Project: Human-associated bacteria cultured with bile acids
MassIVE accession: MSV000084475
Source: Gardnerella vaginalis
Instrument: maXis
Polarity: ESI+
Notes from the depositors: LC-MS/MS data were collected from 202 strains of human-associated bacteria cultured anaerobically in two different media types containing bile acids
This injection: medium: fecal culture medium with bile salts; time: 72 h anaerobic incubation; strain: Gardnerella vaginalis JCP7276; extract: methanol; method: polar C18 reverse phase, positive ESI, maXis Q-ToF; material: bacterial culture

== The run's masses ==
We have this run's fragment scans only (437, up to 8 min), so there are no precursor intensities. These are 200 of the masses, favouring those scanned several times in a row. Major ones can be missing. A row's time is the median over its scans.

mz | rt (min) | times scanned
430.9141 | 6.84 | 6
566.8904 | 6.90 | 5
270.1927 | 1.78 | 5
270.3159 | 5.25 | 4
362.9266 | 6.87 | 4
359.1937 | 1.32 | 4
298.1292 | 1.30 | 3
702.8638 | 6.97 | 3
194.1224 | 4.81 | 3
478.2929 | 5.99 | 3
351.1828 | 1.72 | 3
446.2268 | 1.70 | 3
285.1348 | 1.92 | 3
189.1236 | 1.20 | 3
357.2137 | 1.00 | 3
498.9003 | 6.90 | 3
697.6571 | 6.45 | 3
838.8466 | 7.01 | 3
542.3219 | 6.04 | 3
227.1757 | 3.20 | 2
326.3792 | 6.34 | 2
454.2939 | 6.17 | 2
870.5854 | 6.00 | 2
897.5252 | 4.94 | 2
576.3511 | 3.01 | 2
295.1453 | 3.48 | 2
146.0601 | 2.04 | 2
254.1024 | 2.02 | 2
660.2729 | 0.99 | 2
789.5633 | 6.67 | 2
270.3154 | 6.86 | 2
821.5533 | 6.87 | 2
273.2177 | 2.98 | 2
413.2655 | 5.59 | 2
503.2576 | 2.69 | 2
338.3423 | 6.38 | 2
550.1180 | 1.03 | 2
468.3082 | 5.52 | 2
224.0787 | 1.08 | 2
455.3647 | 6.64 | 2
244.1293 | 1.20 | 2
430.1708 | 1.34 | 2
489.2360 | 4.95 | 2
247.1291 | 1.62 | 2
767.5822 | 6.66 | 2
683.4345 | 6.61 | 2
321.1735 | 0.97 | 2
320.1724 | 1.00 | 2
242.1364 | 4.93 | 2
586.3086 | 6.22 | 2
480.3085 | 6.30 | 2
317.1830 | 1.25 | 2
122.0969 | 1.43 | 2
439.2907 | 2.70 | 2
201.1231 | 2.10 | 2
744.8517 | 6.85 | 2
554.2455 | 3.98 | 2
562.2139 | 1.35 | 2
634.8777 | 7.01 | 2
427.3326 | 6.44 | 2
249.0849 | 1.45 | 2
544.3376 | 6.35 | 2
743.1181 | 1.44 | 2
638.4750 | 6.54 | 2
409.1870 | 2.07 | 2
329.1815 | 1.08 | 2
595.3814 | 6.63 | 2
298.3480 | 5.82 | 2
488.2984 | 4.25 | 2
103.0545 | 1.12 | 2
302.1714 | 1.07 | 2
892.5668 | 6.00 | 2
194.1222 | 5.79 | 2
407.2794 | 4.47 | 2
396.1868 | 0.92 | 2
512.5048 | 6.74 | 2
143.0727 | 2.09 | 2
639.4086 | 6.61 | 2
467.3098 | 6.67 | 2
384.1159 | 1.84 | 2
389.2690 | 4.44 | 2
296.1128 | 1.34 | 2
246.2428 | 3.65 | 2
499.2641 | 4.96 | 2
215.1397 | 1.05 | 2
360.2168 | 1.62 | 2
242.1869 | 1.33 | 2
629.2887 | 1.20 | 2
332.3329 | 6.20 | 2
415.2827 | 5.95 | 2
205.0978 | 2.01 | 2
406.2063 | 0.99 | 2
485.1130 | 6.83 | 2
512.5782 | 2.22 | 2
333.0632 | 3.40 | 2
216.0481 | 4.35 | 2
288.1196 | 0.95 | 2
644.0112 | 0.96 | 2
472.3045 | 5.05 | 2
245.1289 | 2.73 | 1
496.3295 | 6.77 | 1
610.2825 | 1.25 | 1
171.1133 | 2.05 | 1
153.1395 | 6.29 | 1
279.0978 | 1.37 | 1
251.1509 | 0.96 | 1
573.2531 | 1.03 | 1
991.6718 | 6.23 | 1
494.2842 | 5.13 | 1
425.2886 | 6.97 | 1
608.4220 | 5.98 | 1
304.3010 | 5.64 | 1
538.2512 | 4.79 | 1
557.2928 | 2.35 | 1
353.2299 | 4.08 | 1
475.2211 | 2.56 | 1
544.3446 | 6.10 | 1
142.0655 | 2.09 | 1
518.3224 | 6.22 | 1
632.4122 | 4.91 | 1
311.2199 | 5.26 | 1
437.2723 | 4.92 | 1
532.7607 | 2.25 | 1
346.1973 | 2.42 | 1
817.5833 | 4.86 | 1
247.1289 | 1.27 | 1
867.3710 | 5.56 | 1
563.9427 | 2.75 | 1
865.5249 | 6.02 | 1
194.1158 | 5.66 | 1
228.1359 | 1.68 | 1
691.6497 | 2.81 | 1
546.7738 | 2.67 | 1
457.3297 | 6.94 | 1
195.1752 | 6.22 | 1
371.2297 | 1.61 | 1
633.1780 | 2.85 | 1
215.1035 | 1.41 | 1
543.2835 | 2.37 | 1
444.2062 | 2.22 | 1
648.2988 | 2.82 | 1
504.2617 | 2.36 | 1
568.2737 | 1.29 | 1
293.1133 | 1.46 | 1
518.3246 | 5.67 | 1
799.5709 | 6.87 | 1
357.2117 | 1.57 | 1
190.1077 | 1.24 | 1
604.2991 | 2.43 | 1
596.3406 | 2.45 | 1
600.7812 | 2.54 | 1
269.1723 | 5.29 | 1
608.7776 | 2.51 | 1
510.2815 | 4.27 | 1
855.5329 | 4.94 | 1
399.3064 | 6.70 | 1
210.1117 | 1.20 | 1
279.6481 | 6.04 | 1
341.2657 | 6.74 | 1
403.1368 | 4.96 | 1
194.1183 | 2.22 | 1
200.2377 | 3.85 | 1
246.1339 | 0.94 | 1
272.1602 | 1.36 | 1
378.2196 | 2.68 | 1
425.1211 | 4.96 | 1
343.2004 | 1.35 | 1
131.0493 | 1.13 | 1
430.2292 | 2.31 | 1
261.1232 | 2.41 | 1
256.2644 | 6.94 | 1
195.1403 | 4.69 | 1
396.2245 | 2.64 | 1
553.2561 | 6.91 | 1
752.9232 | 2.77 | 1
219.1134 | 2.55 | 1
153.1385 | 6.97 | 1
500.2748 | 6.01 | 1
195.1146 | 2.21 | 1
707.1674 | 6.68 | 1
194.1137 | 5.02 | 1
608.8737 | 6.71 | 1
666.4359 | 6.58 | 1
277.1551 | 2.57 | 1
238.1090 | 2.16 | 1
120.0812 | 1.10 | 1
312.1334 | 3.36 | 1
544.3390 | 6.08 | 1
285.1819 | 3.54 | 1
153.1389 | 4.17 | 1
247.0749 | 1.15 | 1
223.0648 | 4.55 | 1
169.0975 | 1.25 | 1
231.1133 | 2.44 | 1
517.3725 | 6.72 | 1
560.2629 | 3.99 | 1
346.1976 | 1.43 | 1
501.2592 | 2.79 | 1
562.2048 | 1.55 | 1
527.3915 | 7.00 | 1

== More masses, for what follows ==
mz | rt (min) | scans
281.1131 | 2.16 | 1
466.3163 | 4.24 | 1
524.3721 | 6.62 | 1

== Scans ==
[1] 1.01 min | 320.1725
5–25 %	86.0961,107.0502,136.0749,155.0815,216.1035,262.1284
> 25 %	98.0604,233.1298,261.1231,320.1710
Tentatively N=C(N)NCCCC1NC(=O)C(Cc2ccc(O)cc2)NC1=O or a related isomer (C15H21N5O3, [M+H]+). (p = 0.64).
Peak formulas, by exact mass: 86.0961 = C5H12N+; 98.0604 = C5H8NO+; 107.0502 = C7H7O+; 136.0749 = C8H10NO+; 155.0815 = C7H11N2O2+; 233.1298 = C13H17N2O2+ loss of C2H5N3O; 261.1231 = C14H17N2O3+ loss of CH5N3; 320.1710 = C15H22N5O3+ (precursor)

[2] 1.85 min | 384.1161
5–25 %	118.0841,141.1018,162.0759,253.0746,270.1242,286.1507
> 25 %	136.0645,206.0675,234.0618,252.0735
Likely S-N6-succinyladenosine, O=C(O)CC(Nc1ncnc2c1ncn2C1OC(CO)C(O)C1O)C(=O)O or a close isomer (C14H17N5O8, [M+H]+). (p = 0.74). Likely class: Purine nucleosides.
Ranked candidates for C14H17N5O8 [M+H]+: S-N6-succinyladenosine, O=C(O)CC(Nc1ncnc2c1ncn2C1OC(CO)C(O)C1O)C(=O)O 0.50; none of these 0.50
Peak formulas, by exact mass: 141.1018 = C7H13N2O+; 162.0759 = C6H12NO4+; 206.0675 = C8H8N5O2+; 252.0735 = C9H10N5O4+

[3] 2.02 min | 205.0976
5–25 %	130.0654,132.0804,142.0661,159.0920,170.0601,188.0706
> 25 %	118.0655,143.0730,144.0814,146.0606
[M+H]+ of Tryptophan (C11H12N2O2); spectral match. NC(Cc1c[nH]c2ccccc12)C(=O)O. Compound class: Organoheterocyclic compounds / Indoles and derivatives.
Peak formulas, by exact mass: 118.0655 = C8H8N+ from *c1c[nH]c2ccccc12; 130.0654 = C9H8N+ indolylmethyl (quinolinium); 132.0804 = C9H10N+ from *Cc1c[nH]c2ccccc12; 142.0661 = C10H8N+ loss of CH5NO2; 143.0730 = C10H9N+•; 144.0814 = C10H10N+ loss of CH3NO2; 146.0606 = C9H8NO+ loss of C2H5NO; 159.0920 = C10H11N2+ tryptophan immonium; 170.0601 = C11H8NO+ loss of H2O + NH3; 188.0706 = C11H10NO2+ loss of NH3

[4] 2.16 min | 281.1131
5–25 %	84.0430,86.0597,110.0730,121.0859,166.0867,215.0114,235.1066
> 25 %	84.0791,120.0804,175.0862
Tentatively Asp-Phe, NC(CC(=O)O)C(=O)NC(Cc1ccccc1)C(=O)O or a related isomer (C13H16N2O5, [M+H]+). (p = 0.56). Likely class: Carboxylic acids and derivatives.
Peak formulas, by exact mass: 86.0597 = C4H8NO+; 120.0804 = C8H10N+; 166.0867 = C9H12NO2+; 175.0862 = C10H11N2O+

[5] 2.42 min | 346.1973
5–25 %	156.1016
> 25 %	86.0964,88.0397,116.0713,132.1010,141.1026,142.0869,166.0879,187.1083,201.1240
Tentatively Leu-Asp-Val, CC(C)CC(N)C(=O)NC(CC(=O)O)C(=O)NC(C(=O)O)C(C)C or a related isomer (C15H27N3O6, [M+H]+). (p = 0.50).
Peak formulas, by exact mass: 86.0964 = C5H12N+; 88.0397 = C3H6NO2+; 116.0713 = C5H10NO2+; 141.1026 = C7H13N2O+; 142.0869 = C7H12NO2+; 156.1016 = C8H14NO2+; 187.1083 = C8H15N2O3+; 201.1240 = C9H17N2O3+

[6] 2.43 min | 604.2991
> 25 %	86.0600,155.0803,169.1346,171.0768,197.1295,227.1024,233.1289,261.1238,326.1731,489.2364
Tentatively beta-casochemotide-1, CC(C)C(NC(=O)C1CCCN1C(=O)C(N)Cc1ccc(O)cc1)C(=O)NC(CCC(=O)O)C(=O)N1CCCC1C(=O)O or a related isomer (C29H41N5O9, [M+H]+). (p = 0.63). Likely class: Polypeptides.
Peak formulas, by exact mass: 86.0600 = C4H8NO+; 155.0803 = C5H9N5O+•; 169.1346 = C9H17N2O+; 171.0768 = C7H11N2O3+; 197.1295 = C10H17N2O2+; 227.1024 = C10H15N2O4+; 233.1289 = C13H17N2O2+; 261.1238 = C14H17N2O3+

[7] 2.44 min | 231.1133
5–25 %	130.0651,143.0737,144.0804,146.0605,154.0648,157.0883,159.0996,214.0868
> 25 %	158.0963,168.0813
Putatively Tetrahydroharman-3-carboxylic acid (C13H14N2O2, [M+H]+): CC1NC(C(=O)O)Cc2c1[nH]c1ccccc21. (Harmala alkaloids).
Peak formulas, by exact mass: 130.0651 = C9H8N+ indolylmethyl (quinolinium); 143.0737 = C10H9N+•; 144.0804 = C10H10N+ loss of C3H5NO2; 146.0605 = C9H8NO+ loss of C4H7NO; 154.0648 = C11H8N+ loss of C2H7NO2; 157.0883 = C11H11N+•; 158.0963 = C11H12N+ loss of C2H3NO2; 168.0813 = C12H10N+ loss of CH5NO2; 214.0868 = C13H12NO2+ loss of NH3

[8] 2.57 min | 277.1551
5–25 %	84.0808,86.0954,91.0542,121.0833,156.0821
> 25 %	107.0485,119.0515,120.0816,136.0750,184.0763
Tentatively Cyclo(Tyr-Leu), CC(C)CC1NC(=O)C(Cc2ccc(O)cc2)NC1=O or a related isomer (C15H20N2O3, [M+H]+). (p = 0.56). Likely class: Carboxylic acids and derivatives.
Ranked candidates for C15H20N2O3 [M+H]+: Cyclo(Tyr-Leu), CC(C)CC1NC(=O)C(Cc2ccc(O)cc2)NC1=O 0.36; CCC(C)C1NC(=O)C(Cc2ccc(O)cc2)NC1=O 0.08; none of these 0.56
Peak formulas, by exact mass: 84.0808 = C5H10N+; 91.0542 = C7H7+; 107.0485 = C7H7O+; 120.0816 = C8H10N+; 136.0750 = C8H10NO+; 184.0763 = C12H10NO+

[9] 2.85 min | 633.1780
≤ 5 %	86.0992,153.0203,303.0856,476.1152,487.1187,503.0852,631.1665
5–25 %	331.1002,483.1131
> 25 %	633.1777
Likely Hesperidin, COc1ccc(C2CC(=O)c3c(O)cc(OC4OC(COC5OC(C)C(O)C(O)C5O)C(O)C(O)C4O)cc3O2)cc1O or a close isomer (C28H34O15, [M+Na]+). (p = 0.86). Likely class: Flavonoids.
Ranked candidates for C28H34O15 [M+Na]+: Hesperidin, COc1ccc(C2CC(=O)c3c(O)cc(OC4OC(COC5OC(C)C(O)C(O)C5O)C(O)C(O)C4O)cc3O2)cc1O 0.29; Neohesperidin, COc1ccc(C2CC(=O)c3c(O)cc(OC4OC(CO)C(O)C(O)C4OC4OC(C)C(O)C(O)C4O)cc3O2)cc1O 0.10; COc1cc(C2CC(=O)c3c(O)cc(OC4OC(CO)C(O)C(O)C4OC4OC(C)C(O)C(O)C4O)cc3O2)ccc1O 0.04; none of these 0.57
Peak formulas, by exact mass: 331.1002 = C12H20NaO9+; 633.1777 = C28H34NaO15+ (precursor)

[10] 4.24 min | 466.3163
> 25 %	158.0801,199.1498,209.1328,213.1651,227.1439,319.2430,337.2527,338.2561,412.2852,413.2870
Neutral formula C26H43NO6 ([M+H]+); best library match glycocholic acid, SMILES CC(CCC(=O)NCC(=O)O)C1CCC2C3C(O)CC4CC(O)CCC4(C)C3CC(O)C12C. (Steroids and steroid derivatives).
Peak formulas, by exact mass: 209.1328 = C16H17+; 227.1439 = C16H19O+; 319.2430 = C24H31+; 337.2527 = C24H33O+; 412.2852 = C26H38NO3+ loss of 3 H2O

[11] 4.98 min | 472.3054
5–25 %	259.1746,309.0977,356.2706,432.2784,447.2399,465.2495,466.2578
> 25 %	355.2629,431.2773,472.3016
Likely glycodeoxycholic acid, CC(CCC(=O)NCC(=O)O)C1CCC2C3CCC4CC(O)CCC4(C)C3CC(O)C12C or a close isomer (C26H43NO5, [M+Na]+). A better scan would help confirm this. (p = 0.79).
Ranked candidates for C26H43NO5 [M+Na]+: glycodeoxycholic acid, CC(CCC(=O)NCC(=O)O)C1CCC2C3CCC4CC(O)CCC4(C)C3CC(O)C12C 0.28; Glycohyodeoxycholic acid, CC(CCC(=O)NCC(=O)O)C1CCC2C3CC(O)C4CC(O)CCC4(C)C3CCC12C 0.04; CC(CCC(=O)O)C1CCC2C3CCC4CC(OC(=O)CN)CCC4(C)C3CC(O)C12C 0.04; none of these 0.64
Peak formulas, by exact mass: 355.2629 = C24H35O2+; 431.2773 = C24H40NaO5+ loss of C2H3N; 472.3016 = C26H43NNaO5+ (precursor)

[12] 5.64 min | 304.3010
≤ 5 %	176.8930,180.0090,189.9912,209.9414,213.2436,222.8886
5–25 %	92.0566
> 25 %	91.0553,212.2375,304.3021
Likely Benzododecinium, CCCCCCCCCCCC[N+](C)(C)Cc1ccccc1 or a close isomer (C21H38N, [M]+). (p = 0.85). Likely class: Benzene and substituted derivatives. A better scan would help confirm this.
Peak formulas, by exact mass: 91.0553 = C7H7+; 212.2375 = C14H30N+ loss of C7H8; 304.3021 = C21H38N+ (precursor)

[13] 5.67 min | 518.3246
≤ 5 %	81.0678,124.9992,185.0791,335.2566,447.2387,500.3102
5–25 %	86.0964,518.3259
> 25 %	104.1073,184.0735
lysophosphatidylcholine; LPC 18:3; C26H48NO7P; [M+H]+.
Peak formulas, by exact mass: 86.0964 = C5H12N+; 104.1073 = C5H14NO+; 184.0735 = C5H15NO4P+; 518.3259 = C26H49NO7P+ (precursor)

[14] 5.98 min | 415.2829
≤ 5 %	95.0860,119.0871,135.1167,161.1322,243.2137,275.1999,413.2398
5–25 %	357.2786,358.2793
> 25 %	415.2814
[M+Na]+ of C24H40O4: ChenoDeoxyCholic acid, CC(CCC(=O)O)C1CCC2C3C(O)CC4CC(O)CCC4(C)C3CCC12C, or an isomer much like it. (p = 0.93). Likely class: Steroids and steroid derivatives.
Peak formulas, by exact mass: 95.0860 = C7H11+; 135.1167 = C10H15+; 161.1322 = C12H17+; 275.1999 = C18H27O2+; 357.2786 = C24H37O2+; 415.2814 = C24H40NaO4+ (precursor)

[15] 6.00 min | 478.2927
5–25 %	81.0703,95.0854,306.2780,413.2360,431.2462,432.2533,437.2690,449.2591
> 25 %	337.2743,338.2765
lysophosphatidylethanolamine; LPE 18:2; C23H44NO7P; [M+H]+. Double-bond position and branching are not determined.
Peak formulas, by exact mass: 81.0703 = C6H9+; 95.0854 = C7H11+; 306.2780 = C20H36NO+; 337.2743 = C21H37O3+; 432.2533 = C21H39NO6P+ loss of C2H6O

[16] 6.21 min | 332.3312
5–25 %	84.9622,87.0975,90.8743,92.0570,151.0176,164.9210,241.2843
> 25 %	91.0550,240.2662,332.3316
Likely Benzyl-dimethyl-tetradecylammonium, CCCCCCCCCCCCCC[N+](C)(C)Cc1ccccc1 or a close isomer (C23H42N, [M]+).

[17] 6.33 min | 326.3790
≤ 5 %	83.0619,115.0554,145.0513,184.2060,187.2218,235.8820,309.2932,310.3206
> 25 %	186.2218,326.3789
Tentatively Didecyl-dimethylammonium, CCCCCCCCCC[N+](C)(C)CCCCCCCCCC or a related isomer (C22H48N, [M]+). (p = 0.62). Likely class: Organonitrogen compounds.
Peak formulas, by exact mass: 184.2060 = C12H26N+; 186.2218 = C12H28N+; 326.3789 = C22H48N+ (precursor)

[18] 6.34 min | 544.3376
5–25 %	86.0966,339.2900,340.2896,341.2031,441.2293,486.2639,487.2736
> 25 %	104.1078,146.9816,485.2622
[M+Na]+ of C26H52NO7P. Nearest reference: LPC 18:1; the fit is partial. Compound class: lysophosphatidylcholine.
Peak formulas, by exact mass: 86.0966 = C5H12N+; 104.1078 = C5H14NO+; 146.9816 = C2H5NaO4P+; 339.2900 = C21H39O3+; 485.2622 = C23H43NaO7P+ loss of C3H9N

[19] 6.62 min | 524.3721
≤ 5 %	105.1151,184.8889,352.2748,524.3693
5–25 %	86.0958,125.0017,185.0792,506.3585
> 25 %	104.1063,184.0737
Fragments are those of a lysophosphatidylcholine. Mass fits LPC 18:0, C26H54NO7P, as [M+H]+.
Peak formulas, by exact mass: 86.0958 = C5H12N+; 104.1063 = C5H14NO+; 184.0737 = C5H15NO4P+; 524.3693 = C26H55NO7P+ (precursor)

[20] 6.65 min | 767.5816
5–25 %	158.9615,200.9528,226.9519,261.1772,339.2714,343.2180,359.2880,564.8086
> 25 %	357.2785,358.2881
Likely CC(CCC(=O)OC(=O)CCC(C)C1CCC2C3C(O)CC4CC(O)CCC4(C)C3CCC12C)C1CCC2C3C(O)CC4CC(O)CCC4(C)C3CCC12C or a close isomer (C48H78O7, [M+H]+). (p = 0.74). Likely class: Steroids and steroid derivatives.
Peak formulas, by exact mass: 357.2785 = C24H37O2+; 358.2881 = C24H38O2+•

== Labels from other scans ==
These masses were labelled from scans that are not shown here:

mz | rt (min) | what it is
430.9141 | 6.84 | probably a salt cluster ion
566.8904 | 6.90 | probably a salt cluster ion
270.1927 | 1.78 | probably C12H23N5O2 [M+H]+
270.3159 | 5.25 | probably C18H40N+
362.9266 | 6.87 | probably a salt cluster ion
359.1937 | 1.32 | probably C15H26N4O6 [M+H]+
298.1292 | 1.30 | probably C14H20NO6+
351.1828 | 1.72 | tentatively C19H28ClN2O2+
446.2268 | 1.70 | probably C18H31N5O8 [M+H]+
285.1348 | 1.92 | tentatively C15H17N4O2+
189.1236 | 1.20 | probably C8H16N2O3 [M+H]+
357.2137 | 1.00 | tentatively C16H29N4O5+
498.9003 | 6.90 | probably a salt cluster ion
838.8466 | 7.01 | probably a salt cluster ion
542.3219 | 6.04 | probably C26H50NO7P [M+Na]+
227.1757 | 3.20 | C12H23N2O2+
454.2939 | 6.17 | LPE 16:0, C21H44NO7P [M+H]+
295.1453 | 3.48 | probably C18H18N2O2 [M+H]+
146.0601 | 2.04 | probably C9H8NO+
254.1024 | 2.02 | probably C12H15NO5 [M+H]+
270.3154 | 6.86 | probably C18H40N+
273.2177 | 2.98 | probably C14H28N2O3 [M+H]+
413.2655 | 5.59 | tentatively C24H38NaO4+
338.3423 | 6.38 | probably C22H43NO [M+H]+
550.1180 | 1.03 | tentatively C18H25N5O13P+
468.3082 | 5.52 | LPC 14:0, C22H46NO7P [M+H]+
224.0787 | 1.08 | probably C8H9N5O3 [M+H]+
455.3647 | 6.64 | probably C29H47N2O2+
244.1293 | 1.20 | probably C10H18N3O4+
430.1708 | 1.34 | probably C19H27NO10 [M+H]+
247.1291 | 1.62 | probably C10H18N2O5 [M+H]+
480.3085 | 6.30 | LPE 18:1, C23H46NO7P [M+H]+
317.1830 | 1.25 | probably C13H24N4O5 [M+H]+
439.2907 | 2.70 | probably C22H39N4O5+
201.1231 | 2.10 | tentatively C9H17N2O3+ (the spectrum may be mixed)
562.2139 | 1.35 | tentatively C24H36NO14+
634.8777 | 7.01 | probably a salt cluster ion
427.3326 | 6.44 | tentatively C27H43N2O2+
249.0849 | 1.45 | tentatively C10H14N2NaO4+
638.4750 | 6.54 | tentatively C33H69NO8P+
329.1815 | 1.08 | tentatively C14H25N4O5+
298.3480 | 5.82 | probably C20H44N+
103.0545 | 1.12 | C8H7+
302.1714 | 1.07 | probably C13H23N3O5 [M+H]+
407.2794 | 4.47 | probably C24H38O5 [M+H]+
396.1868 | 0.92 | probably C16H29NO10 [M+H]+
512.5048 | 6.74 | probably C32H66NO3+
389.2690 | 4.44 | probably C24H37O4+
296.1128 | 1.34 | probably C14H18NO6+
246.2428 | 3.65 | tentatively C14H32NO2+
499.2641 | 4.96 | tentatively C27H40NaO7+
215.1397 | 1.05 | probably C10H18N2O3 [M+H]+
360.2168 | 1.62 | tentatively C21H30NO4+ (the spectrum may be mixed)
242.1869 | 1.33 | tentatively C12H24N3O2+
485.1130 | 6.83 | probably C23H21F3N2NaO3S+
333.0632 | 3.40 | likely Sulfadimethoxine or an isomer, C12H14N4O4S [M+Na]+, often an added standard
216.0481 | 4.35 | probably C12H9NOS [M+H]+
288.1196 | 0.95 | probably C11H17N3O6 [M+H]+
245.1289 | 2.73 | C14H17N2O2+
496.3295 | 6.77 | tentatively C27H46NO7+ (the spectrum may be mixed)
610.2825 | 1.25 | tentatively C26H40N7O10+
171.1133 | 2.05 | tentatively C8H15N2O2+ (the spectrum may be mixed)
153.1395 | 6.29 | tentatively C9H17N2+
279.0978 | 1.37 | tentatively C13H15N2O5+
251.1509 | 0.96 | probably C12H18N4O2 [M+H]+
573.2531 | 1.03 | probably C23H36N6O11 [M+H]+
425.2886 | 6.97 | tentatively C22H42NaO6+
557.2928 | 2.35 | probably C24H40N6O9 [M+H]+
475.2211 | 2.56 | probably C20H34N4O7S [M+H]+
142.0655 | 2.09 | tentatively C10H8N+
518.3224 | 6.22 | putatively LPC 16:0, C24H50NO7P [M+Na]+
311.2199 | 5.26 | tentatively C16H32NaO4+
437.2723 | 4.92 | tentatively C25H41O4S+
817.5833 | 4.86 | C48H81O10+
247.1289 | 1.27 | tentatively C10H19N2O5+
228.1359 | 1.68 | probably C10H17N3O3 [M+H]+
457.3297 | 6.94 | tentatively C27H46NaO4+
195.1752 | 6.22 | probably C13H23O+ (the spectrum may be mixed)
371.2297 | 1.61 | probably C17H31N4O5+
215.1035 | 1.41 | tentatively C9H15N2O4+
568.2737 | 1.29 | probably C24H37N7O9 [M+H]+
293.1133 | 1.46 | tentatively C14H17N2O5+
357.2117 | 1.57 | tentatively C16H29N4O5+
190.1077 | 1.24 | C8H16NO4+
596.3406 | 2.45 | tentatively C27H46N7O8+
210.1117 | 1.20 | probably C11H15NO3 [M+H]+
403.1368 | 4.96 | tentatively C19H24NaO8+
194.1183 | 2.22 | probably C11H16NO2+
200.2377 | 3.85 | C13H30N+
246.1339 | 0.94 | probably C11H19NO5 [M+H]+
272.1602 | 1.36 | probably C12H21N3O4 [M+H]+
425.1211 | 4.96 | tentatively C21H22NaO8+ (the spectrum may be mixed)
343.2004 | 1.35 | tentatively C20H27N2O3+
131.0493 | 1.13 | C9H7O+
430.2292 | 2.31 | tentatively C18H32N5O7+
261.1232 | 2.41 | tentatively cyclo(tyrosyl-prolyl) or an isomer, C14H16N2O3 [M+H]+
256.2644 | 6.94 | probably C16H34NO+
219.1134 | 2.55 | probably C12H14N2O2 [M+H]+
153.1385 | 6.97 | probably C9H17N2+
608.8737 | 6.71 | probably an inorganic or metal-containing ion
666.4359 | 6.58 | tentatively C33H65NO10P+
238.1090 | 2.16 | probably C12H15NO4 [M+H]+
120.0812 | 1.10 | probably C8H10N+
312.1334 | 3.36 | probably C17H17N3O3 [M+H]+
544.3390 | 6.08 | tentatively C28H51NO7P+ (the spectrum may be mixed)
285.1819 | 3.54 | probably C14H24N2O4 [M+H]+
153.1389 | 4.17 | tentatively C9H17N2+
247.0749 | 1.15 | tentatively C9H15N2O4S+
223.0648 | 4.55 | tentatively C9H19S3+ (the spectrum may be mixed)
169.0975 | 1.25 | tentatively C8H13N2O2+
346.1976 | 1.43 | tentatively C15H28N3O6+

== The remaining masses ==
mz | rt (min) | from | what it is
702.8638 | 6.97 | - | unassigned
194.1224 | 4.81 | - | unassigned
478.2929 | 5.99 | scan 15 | LPE 18:2, C23H44NO7P [M+H]+
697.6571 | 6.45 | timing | probably [2M+Na]+ of the molecule that gives 338.3423 (C22H43NO)
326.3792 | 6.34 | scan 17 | tentatively Didecyl-dimethylammonium or an isomer, C22H48N [M]+, usually a lab contaminant
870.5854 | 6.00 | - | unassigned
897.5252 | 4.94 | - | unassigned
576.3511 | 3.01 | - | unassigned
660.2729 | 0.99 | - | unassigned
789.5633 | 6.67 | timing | probably [M+Na]+ of the molecule that gives 767.5822 (C48H78O7)
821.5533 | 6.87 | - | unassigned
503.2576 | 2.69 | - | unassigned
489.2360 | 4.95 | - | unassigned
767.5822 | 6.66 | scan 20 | likely CC(CCC(=O)OC(=O)CCC(C)C1CCC2C3C(O)CC4CC(O)CCC4(C)C3CCC12C)C1CCC2C3C(O)CC4CC(O)CCC4(C)C3CCC12C or an isomer, C48H78O7 [M+H]+
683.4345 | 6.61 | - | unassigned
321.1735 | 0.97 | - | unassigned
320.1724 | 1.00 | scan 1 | tentatively N=C(N)NCCCC1NC(=O)C(Cc2ccc(O)cc2)NC1=O or an isomer, C15H21N5O3 [M+H]+
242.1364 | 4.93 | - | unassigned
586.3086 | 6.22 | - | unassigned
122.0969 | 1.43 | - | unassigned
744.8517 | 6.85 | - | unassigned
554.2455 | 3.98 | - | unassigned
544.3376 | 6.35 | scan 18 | tentatively LPC 18:1 or an isomer, C26H52NO7P [M+Na]+
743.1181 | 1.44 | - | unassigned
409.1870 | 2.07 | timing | probably [2M+H]+ of the molecule that gives 205.0978 (putatively Tryptophan)
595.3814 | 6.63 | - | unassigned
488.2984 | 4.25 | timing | probably [M+Na]+ of the molecule that gives 466.3163 (putatively glycocholic acid)
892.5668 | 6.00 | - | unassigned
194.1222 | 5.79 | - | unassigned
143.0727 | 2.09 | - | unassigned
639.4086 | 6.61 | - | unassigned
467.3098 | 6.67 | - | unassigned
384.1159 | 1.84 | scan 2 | likely S-N6-succinyladenosine or an isomer, C14H17N5O8 [M+H]+
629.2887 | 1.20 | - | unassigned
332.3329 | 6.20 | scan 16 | likely Benzyl-dimethyl-tetradecylammonium or an isomer, C23H42N [M]+, usually a lab contaminant
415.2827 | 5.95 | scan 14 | ChenoDeoxyCholic acid or an isomer, C24H40O4 [M+Na]+
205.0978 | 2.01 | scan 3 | putatively Tryptophan, C11H12N2O2 [M+H]+
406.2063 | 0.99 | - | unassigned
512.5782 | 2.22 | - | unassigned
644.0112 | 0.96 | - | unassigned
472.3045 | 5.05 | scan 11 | likely glycodeoxycholic acid or an isomer, C26H43NO5 [M+Na]+
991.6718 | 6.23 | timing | probably [2M+H]+ of the molecule that gives 518.3224 (putatively LPC 16:0)
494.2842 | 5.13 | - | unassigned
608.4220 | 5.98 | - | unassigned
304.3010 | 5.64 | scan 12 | likely Benzododecinium or an isomer, C21H38N [M]+, usually a lab contaminant
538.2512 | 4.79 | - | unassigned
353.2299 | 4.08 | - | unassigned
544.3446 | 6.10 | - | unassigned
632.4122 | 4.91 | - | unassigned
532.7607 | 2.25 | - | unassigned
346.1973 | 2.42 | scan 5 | tentatively Leu-Asp-Val or an isomer, C15H27N3O6 [M+H]+
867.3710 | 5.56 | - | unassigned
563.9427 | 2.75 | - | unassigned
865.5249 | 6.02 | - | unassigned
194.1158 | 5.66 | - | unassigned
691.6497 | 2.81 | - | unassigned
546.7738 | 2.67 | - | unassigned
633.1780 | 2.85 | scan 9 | likely Hesperidin or an isomer, C28H34O15 [M+Na]+
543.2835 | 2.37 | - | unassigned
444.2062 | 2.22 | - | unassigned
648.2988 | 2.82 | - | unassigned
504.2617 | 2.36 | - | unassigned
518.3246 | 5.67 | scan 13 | LPC 18:3, C26H48NO7P [M+H]+
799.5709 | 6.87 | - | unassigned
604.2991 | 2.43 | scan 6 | tentatively beta-casochemotide-1 or an isomer, C29H41N5O9 [M+H]+
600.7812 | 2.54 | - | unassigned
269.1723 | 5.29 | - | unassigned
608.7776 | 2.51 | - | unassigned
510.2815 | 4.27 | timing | probably [M+2Na-H]+ of the molecule that gives 466.3163 (putatively glycocholic acid)
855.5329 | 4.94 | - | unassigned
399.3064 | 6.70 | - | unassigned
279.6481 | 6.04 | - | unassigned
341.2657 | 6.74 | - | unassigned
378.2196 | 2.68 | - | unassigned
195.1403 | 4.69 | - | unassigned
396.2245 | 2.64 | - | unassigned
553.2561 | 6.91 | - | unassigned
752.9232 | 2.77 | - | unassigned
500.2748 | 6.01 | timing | probably [M+Na]+ of the molecule that gives 478.2929 (LPE 18:2)
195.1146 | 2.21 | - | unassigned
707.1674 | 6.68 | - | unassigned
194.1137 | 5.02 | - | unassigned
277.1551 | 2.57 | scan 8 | tentatively Cyclo(Tyr-Leu) or an isomer, C15H20N2O3 [M+H]+
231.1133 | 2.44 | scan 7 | putatively Tetrahydroharman-3-carboxylic acid, C13H14N2O2 [M+H]+
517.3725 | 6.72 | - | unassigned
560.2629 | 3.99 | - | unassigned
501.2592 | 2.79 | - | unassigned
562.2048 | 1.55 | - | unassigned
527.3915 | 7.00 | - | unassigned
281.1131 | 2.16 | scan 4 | tentatively Asp-Phe or an isomer, C13H16N2O5 [M+H]+
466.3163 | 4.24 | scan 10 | putatively glycocholic acid, C26H43NO6 [M+H]+
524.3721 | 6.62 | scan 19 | LPC 18:0, C26H54NO7P [M+H]+

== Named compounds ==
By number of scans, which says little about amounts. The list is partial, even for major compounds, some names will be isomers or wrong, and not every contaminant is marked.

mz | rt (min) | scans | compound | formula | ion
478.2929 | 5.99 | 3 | LPE 18:2 | C23H44NO7P | [M+H]+
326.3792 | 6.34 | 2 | tentatively Didecyl-dimethylammonium or an isomer, usually a lab contaminant | C22H48N | [M]+
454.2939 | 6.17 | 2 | LPE 16:0 | C21H44NO7P | [M+H]+
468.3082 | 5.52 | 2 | LPC 14:0 | C22H46NO7P | [M+H]+
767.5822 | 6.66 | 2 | likely CC(CCC(=O)OC(=O)CCC(C)C1CCC2C3C(O)CC4CC(O)CCC4(C)C3CCC12C)C1CCC2C3C(O)CC4CC(O)CCC4(C)C3CCC12C or an isomer | C48H78O7 | [M+H]+
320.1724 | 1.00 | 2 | tentatively N=C(N)NCCCC1NC(=O)C(Cc2ccc(O)cc2)NC1=O or an isomer | C15H21N5O3 | [M+H]+
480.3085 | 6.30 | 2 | LPE 18:1 | C23H46NO7P | [M+H]+
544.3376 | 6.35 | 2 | tentatively LPC 18:1 or an isomer | C26H52NO7P | [M+Na]+
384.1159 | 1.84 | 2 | likely S-N6-succinyladenosine or an isomer | C14H17N5O8 | [M+H]+
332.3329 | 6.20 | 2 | likely Benzyl-dimethyl-tetradecylammonium or an isomer, usually a lab contaminant | C23H42N | [M]+
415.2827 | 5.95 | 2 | ChenoDeoxyCholic acid or an isomer | C24H40O4 | [M+Na]+
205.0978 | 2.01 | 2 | putatively Tryptophan | C11H12N2O2 | [M+H]+
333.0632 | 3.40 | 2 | likely Sulfadimethoxine or an isomer, often an added standard | C12H14N4O4S | [M+Na]+
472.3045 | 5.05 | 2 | likely glycodeoxycholic acid or an isomer | C26H43NO5 | [M+Na]+
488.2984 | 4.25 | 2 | putatively glycocholic acid | C26H43NO6 | probably [M+Na]+
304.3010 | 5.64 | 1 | likely Benzododecinium or an isomer, usually a lab contaminant | C21H38N | [M]+
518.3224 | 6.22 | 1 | putatively LPC 16:0 | C24H50NO7P | [M+Na]+
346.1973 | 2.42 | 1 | tentatively Leu-Asp-Val or an isomer | C15H27N3O6 | [M+H]+
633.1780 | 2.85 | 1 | likely Hesperidin or an isomer | C28H34O15 | [M+Na]+
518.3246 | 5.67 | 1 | LPC 18:3 | C26H48NO7P | [M+H]+
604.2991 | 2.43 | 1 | tentatively beta-casochemotide-1 or an isomer | C29H41N5O9 | [M+H]+
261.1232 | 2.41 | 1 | tentatively cyclo(tyrosyl-prolyl) or an isomer | C14H16N2O3 | [M+H]+
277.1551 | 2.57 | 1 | tentatively Cyclo(Tyr-Leu) or an isomer | C15H20N2O3 | [M+H]+
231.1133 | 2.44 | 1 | putatively Tetrahydroharman-3-carboxylic acid | C13H14N2O2 | [M+H]+
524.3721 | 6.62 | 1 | LPC 18:0 | C26H54NO7P | [M+H]+
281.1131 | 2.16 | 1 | tentatively Asp-Phe or an isomer | C13H16N2O5 | [M+H]+